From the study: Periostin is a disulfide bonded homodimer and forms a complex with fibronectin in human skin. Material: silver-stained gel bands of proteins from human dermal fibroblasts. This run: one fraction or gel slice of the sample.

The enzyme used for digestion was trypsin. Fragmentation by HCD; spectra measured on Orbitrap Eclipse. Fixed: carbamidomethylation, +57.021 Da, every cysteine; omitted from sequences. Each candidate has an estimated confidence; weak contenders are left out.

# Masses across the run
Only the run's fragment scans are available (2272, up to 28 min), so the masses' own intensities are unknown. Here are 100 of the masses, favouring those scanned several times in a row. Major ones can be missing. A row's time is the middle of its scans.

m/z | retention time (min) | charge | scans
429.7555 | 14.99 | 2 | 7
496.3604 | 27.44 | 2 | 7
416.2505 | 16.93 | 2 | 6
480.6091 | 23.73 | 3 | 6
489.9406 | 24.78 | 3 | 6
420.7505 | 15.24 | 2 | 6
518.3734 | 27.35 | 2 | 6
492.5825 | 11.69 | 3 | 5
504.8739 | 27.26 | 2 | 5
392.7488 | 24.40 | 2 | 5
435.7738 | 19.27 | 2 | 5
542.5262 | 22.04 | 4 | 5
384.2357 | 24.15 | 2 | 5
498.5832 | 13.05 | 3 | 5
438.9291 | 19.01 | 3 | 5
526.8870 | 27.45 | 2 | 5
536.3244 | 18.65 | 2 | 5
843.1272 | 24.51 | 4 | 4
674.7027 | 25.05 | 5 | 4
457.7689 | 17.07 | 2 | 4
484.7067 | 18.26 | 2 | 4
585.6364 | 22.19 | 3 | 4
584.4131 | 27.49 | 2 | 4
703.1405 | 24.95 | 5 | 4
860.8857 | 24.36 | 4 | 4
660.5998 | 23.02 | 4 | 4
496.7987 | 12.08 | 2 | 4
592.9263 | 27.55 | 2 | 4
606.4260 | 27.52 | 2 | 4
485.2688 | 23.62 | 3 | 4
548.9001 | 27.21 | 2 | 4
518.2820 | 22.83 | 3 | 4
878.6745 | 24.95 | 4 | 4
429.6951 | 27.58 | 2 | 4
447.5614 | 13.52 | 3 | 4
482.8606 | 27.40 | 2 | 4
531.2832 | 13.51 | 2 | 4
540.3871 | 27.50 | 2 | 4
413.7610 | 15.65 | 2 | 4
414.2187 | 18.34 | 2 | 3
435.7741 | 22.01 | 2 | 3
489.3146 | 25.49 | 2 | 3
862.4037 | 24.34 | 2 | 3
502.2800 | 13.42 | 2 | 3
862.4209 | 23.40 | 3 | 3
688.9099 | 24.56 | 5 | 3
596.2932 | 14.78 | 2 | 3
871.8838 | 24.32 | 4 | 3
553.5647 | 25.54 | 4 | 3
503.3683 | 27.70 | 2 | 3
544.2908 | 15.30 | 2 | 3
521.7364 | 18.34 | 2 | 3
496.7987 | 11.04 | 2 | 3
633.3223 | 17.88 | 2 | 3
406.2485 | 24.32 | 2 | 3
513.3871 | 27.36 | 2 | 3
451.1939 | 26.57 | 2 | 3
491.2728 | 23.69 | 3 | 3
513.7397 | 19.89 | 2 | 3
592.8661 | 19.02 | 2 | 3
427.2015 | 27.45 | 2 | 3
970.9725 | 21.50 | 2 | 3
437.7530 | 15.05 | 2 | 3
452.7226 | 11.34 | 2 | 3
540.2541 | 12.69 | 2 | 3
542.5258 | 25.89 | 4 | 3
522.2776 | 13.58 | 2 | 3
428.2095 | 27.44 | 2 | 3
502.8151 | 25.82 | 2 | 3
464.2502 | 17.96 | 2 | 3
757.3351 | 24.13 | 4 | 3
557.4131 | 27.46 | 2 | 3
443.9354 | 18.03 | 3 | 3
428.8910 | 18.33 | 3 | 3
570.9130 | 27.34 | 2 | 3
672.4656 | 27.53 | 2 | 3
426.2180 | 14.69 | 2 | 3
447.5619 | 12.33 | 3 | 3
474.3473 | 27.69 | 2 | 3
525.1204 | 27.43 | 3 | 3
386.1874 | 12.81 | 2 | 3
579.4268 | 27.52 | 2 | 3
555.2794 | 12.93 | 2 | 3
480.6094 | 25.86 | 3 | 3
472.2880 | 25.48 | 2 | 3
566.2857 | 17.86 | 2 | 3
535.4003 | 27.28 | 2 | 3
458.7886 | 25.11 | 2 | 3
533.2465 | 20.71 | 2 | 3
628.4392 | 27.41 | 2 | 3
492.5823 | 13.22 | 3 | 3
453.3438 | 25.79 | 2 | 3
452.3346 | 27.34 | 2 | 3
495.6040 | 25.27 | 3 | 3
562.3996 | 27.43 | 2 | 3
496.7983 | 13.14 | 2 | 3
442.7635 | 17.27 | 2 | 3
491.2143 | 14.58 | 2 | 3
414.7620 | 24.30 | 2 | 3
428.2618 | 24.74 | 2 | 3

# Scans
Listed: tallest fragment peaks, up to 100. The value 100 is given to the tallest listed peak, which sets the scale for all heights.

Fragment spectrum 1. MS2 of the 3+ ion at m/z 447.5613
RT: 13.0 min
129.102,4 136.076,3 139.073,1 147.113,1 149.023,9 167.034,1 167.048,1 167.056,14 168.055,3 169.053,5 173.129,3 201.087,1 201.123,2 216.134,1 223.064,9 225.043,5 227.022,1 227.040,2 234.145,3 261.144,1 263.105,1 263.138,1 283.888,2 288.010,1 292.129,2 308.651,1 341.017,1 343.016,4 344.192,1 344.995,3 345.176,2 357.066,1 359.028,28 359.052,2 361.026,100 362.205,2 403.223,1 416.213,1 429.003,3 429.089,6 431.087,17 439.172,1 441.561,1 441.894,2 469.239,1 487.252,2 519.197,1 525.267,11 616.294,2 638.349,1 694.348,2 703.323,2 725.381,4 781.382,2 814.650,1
First choice: SKAEAESLYQSK (confidence 99%)
Peak labels: 129.102 = y1-18 | 136.076 = imm(Y) | 147.113 = y1 | 216.134 = b2 | 234.145 = y2 | 263.138 = y4^2+ | 308.651 = b6^2+ | 344.192 = y3-18 | 345.176 = y3-17 | 362.205 = y3 | 416.213 = b4 | 441.561 = precursor-18^3+ | 441.894 = precursor-18^3+ iso1 | 469.239 = b5-18 | 487.252 = b5 | 525.267 = y4 | 616.294 = b6 | 638.349 = y5 | 703.323 = b7 | 725.381 = y6

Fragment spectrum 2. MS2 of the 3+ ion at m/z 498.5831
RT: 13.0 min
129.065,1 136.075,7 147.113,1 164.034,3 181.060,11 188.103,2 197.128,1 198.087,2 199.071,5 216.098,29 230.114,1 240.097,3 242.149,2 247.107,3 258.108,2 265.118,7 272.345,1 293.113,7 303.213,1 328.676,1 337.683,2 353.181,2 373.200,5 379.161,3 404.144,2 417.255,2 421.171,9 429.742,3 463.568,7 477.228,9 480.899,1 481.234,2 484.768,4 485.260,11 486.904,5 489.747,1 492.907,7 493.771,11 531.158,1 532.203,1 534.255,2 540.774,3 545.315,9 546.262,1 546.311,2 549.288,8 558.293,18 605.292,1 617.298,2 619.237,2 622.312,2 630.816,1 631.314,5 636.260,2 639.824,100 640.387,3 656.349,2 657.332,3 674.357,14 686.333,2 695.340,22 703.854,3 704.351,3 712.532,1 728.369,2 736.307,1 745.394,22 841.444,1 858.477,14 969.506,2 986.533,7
First choice: SQYEQLAEQNRK (confidence 99%)
Peak labels: 136.075 = imm(Y) | 147.113 = y1 | 188.103 = a2 | 198.087 = b2-18 | 199.071 = b2-17 | 216.098 = b2 | 230.114 = int. EQ-28 | 240.097 = int. EQ-18 | 242.149 = int. QL | 258.108 = int. EQ | 265.118 = int. YE-28 | 293.113 = int. YE | 303.213 = y2 | 328.676 = y5-18^2+ | 337.683 = y5^2+ | 373.200 = y6^2+ | 379.161 = b3 | 417.255 = y3 | 421.171 = int. QYE | 429.742 = y7^2+ | 484.768 = y8-18^2+ | 485.260 = y8-17^2+ | 492.907 = precursor-17^3+ | 493.771 = y8^2+ | 534.255 = int. YEQL | 545.315 = y4 | 549.288 = y9-18^2+ | 558.293 = y9^2+ | 619.237 = b5-17 | 630.816 = y10-18^2+ | 631.314 = y10-17^2+ | 636.260 = b5 | 639.824 = y10^2+ | 656.349 = y5-18 | 657.332 = y5-17 | 674.357 = y5 | 695.340 = y11-17^2+ | 703.854 = y11^2+ | 704.351 = y11^2+ iso1 | 728.369 = y6-17 | 745.394 = y6 | 841.444 = y7-17 | 858.477 = y7 | 969.506 = y8-17 | 986.533 = y8

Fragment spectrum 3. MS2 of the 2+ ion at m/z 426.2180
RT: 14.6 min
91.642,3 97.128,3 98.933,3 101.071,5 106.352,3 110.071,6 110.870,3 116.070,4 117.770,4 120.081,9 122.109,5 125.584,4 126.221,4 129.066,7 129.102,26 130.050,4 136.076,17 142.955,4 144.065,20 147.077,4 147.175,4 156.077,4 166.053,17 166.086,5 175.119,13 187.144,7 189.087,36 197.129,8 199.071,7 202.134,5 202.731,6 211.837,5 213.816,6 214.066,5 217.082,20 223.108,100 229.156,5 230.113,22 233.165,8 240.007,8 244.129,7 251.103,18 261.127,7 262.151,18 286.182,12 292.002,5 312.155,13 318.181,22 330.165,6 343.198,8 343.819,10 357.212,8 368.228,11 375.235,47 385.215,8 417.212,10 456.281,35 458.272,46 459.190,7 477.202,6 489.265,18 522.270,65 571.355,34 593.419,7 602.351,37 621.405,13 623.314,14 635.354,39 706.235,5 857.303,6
First choice: DTLM[+15.9949]ISR (confidence 99%)
Peak labels: 175.119 = y1 | 189.087 = a2 | 199.071 = b2-18 | 217.082 = b2 | 262.151 = y2 | 286.182 = y5-64^2+ | 312.155 = b3-18 | 318.181 = y5^2+ | 330.165 = b3 | 375.235 = y3 | 417.212 = precursor-18^2+ | 458.272 = y4-64 | 459.190 = b4-18 | 477.202 = b4 | 522.270 = y4 | 571.355 = y5-64 | 635.354 = y5

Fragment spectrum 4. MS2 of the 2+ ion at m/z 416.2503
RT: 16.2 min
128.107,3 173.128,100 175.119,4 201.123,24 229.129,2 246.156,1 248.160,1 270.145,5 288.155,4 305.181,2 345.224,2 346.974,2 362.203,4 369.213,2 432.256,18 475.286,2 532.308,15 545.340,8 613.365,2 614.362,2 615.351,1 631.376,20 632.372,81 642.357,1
First choice: SLVGLGGTK (confidence 99%)
Peak labels: 173.128 = a2 | 201.123 = b2 | 248.160 = y2 | 288.155 = y3-17 | 305.181 = y3 | 362.203 = y4 | 475.286 = y5 | 532.308 = y6 | 613.365 = y7-18 | 631.376 = y7

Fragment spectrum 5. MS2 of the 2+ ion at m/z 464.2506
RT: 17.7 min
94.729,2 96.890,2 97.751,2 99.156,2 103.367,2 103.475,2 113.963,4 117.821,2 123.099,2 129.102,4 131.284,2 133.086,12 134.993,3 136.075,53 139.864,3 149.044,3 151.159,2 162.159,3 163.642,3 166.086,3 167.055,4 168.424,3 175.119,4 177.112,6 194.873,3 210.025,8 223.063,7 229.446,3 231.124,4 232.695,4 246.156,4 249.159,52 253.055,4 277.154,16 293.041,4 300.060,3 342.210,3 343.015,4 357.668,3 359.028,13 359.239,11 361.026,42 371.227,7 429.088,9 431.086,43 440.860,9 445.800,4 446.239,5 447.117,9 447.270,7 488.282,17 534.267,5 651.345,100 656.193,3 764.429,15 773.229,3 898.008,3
First choice: YLYEIAR (confidence 99%)
Peak labels: 136.075 = imm(Y) | 175.119 = y1 | 246.156 = y2 | 249.159 = a2 | 277.154 = b2 | 342.210 = y3-17 | 359.239 = y3 | 488.282 = y4 | 651.345 = y5 | 764.429 = y6

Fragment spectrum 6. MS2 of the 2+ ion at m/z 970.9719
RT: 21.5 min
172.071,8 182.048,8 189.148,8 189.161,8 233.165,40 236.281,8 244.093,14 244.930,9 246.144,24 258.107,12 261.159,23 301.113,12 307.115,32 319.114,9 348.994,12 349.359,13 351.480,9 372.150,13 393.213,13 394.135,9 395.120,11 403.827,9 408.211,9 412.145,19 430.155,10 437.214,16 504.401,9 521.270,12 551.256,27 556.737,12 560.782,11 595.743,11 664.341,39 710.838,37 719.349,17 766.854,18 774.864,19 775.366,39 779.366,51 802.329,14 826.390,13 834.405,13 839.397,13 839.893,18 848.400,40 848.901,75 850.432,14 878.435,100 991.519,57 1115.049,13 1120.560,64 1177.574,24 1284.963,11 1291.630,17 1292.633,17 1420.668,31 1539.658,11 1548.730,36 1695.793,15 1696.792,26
First choice: LGEHNIDVLEGNEQFIN (confidence 99%)
Peak labels: 172.071 = int. GN | 233.165 = int. FI-28 | 244.093 = int. NE | 246.144 = y2 | 258.107 = int. EQ | 261.159 = int. FI | 301.113 = int. EGN | 372.150 = int. NEQ | 393.213 = y3 | 430.155 = int. EGNE | 437.214 = b4 | 521.270 = y4 | 551.256 = b5 | 560.782 = b10^2+ | 664.341 = b6 | 710.838 = b13^2+ | 774.864 = b14^2+ | 779.366 = b7 | 839.397 = b15-18^2+ | 839.893 = b15-17^2+ | 848.400 = b15^2+ | 848.901 = b15^2+ iso1 | 878.435 = b8 | 991.519 = b9 | 1120.560 = b10 | 1177.574 = b11 | 1291.630 = b12 | 1292.633 = b12 iso1 | 1420.668 = b13 | 1548.730 = b14 | 1695.793 = b15 | 1696.792 = b15 iso1

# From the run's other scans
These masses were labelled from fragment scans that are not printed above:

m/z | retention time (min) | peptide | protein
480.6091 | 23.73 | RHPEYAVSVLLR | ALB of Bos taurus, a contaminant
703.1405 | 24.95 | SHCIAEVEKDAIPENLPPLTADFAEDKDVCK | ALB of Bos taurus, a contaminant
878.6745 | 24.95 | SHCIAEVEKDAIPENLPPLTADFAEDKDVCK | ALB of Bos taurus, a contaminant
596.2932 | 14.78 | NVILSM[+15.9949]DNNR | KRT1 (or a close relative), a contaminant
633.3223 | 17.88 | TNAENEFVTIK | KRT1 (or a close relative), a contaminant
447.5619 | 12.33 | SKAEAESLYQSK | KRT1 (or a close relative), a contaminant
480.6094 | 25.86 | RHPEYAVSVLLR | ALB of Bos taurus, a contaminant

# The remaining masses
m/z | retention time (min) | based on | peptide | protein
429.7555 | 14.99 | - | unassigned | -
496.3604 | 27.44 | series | likely an ethoxylated polymer, in a series 44.026 Da apart in neutral mass | -
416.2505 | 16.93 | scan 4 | SLVGLGGTK | KRT2 (or a close relative), a contaminant
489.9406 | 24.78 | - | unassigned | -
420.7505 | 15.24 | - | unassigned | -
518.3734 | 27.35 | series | likely an ethoxylated polymer, in a series 44.026 Da apart in neutral mass | -
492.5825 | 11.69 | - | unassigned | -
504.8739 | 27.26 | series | likely an ethoxylated polymer, in a series 44.026 Da apart in neutral mass | -
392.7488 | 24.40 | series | likely an ethoxylated polymer, in a series 44.026 Da apart in neutral mass | -
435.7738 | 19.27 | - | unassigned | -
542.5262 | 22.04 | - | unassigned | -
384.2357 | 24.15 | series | likely an ethoxylated polymer, in a series 44.026 Da apart in neutral mass | -
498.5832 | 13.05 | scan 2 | SQYEQLAEQNRK | KRT10 (or a close relative), a contaminant
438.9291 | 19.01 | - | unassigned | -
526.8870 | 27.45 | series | likely an ethoxylated polymer, in a series 44.026 Da apart in neutral mass | -
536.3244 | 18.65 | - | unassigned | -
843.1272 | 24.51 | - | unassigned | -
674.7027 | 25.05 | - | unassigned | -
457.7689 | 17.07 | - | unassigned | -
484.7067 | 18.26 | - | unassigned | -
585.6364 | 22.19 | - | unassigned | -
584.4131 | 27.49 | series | likely an ethoxylated polymer, in a series 44.026 Da apart in neutral mass | -
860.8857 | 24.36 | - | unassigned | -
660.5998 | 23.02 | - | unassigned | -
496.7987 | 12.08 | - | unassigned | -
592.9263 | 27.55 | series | likely an ethoxylated polymer, in a series 44.026 Da apart in neutral mass | -
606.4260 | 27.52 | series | likely an ethoxylated polymer, in a series 44.026 Da apart in neutral mass | -
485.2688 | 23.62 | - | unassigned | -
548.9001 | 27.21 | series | likely an ethoxylated polymer, in a series 44.026 Da apart in neutral mass | -
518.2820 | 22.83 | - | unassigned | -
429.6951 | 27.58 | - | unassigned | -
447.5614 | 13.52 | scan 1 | SKAEAESLYQSK | KRT1 (or a close relative), a contaminant
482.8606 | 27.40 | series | likely an ethoxylated polymer, in a series 44.026 Da apart in neutral mass | -
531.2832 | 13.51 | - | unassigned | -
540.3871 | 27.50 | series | likely an ethoxylated polymer, in a series 44.026 Da apart in neutral mass | -
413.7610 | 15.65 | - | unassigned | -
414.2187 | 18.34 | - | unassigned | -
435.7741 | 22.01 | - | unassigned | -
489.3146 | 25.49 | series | likely an ethoxylated polymer, in a series 44.026 Da apart in neutral mass | -
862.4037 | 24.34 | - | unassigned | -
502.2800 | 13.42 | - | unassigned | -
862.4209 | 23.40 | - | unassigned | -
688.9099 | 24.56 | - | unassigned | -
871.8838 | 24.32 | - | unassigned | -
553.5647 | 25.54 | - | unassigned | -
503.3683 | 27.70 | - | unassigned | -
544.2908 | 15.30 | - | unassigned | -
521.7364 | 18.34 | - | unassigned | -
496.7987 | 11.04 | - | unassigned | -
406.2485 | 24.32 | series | likely an ethoxylated polymer, in a series 44.026 Da apart in neutral mass | -
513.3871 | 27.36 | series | likely an ethoxylated polymer, in a series 44.026 Da apart in neutral mass | -
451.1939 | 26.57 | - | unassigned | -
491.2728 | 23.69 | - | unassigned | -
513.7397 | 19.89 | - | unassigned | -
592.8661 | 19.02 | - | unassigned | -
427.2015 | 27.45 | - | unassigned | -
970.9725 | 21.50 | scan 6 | LGEHNIDVLEGNEQFIN | Trypsin (P00761) of Sus scrofa, a contaminant
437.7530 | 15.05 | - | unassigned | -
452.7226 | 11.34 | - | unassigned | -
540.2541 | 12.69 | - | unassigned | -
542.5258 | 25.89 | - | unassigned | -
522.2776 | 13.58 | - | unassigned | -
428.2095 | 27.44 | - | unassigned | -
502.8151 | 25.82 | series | likely an ethoxylated polymer, in a series 44.026 Da apart in neutral mass | -
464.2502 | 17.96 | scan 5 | YLYEIAR | ALB of Bos taurus, a contaminant
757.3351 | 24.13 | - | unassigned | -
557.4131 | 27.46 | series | likely an ethoxylated polymer, in a series 44.026 Da apart in neutral mass | -
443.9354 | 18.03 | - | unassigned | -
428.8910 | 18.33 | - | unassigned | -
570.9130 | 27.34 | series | likely an ethoxylated polymer, in a series 44.026 Da apart in neutral mass | -
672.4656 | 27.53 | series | likely an ethoxylated polymer, in a series 44.026 Da apart in neutral mass | -
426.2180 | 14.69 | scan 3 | DTLM[+15.9949]ISR | -
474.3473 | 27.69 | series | likely an ethoxylated polymer, in a series 44.026 Da apart in neutral mass | -
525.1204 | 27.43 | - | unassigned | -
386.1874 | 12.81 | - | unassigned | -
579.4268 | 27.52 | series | likely an ethoxylated polymer, in a series 44.026 Da apart in neutral mass | -
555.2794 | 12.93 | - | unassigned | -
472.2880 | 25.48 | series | likely an ethoxylated polymer, in a series 44.026 Da apart in neutral mass | -
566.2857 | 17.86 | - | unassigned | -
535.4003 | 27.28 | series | likely an ethoxylated polymer, in a series 44.026 Da apart in neutral mass | -
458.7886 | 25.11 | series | likely an ethoxylated polymer, in a series 44.026 Da apart in neutral mass | -
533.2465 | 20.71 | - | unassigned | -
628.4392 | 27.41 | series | likely an ethoxylated polymer, in a series 44.026 Da apart in neutral mass | -
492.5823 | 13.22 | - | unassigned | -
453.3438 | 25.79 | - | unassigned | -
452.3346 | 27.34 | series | likely an ethoxylated polymer, in a series 44.026 Da apart in neutral mass | -
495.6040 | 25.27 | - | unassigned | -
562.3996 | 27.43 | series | likely an ethoxylated polymer, in a series 44.026 Da apart in neutral mass | -
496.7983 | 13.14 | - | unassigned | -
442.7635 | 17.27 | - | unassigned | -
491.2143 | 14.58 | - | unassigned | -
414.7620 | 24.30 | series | likely an ethoxylated polymer, in a series 44.026 Da apart in neutral mass | -
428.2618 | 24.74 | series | likely an ethoxylated polymer, in a series 44.026 Da apart in neutral mass | -

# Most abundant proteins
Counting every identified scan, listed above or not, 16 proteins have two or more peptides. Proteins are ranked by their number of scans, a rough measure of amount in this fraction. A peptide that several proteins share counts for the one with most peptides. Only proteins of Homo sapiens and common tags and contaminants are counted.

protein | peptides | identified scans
Trypsin (P00761, Sus scrofa), a common contaminant | 12 | 84
Keratin, type II cytoskeletal 1 (KRT1, P04264), a common contaminant | 27 | 44
Keratin, type I cytoskeletal 10 (KRT10, P13645), a common contaminant | 16 | 33
Albumin (ALB, P02769, Bos taurus), a common contaminant | 9 | 30
Keratin, type II cytoskeletal 2 epidermal (KRT2, P35908), a common contaminant | 16 | 21
Keratin, type I cytoskeletal 9 (KRT9, P35527), a common contaminant | 12 | 17
Alpha-2-macroglobulin (A2M, Q7SIH1, Bos taurus), a common contaminant | 6 | 7
Beta-lactoglobulin (LGB, P02754, Bos taurus), a common contaminant | 4 | 6
Fibronectin (FN1, P02751) | 5 | 5
Thrombospondin-1 (THBS1, P07996) | 4 | 5
Collagen alpha-1(I) chain (COL1A1, P02452) | 4 | 4
Keratin, type II cytoskeletal 5 (KRT5, P13647), a common contaminant | 3 | 3
Keratin, type II cytoskeletal 6B (KRT6B, P04259) (or a close relative), a common contaminant | 2 | 2
Albumin (ALB, P02768) | 2 | 2
Keratin, type I cytoskeletal 14 (KRT14, P02533) (or a close relative), a common contaminant | 2 | 2
Dermcidin (DCD, P81605), a common contaminant | 2 | 2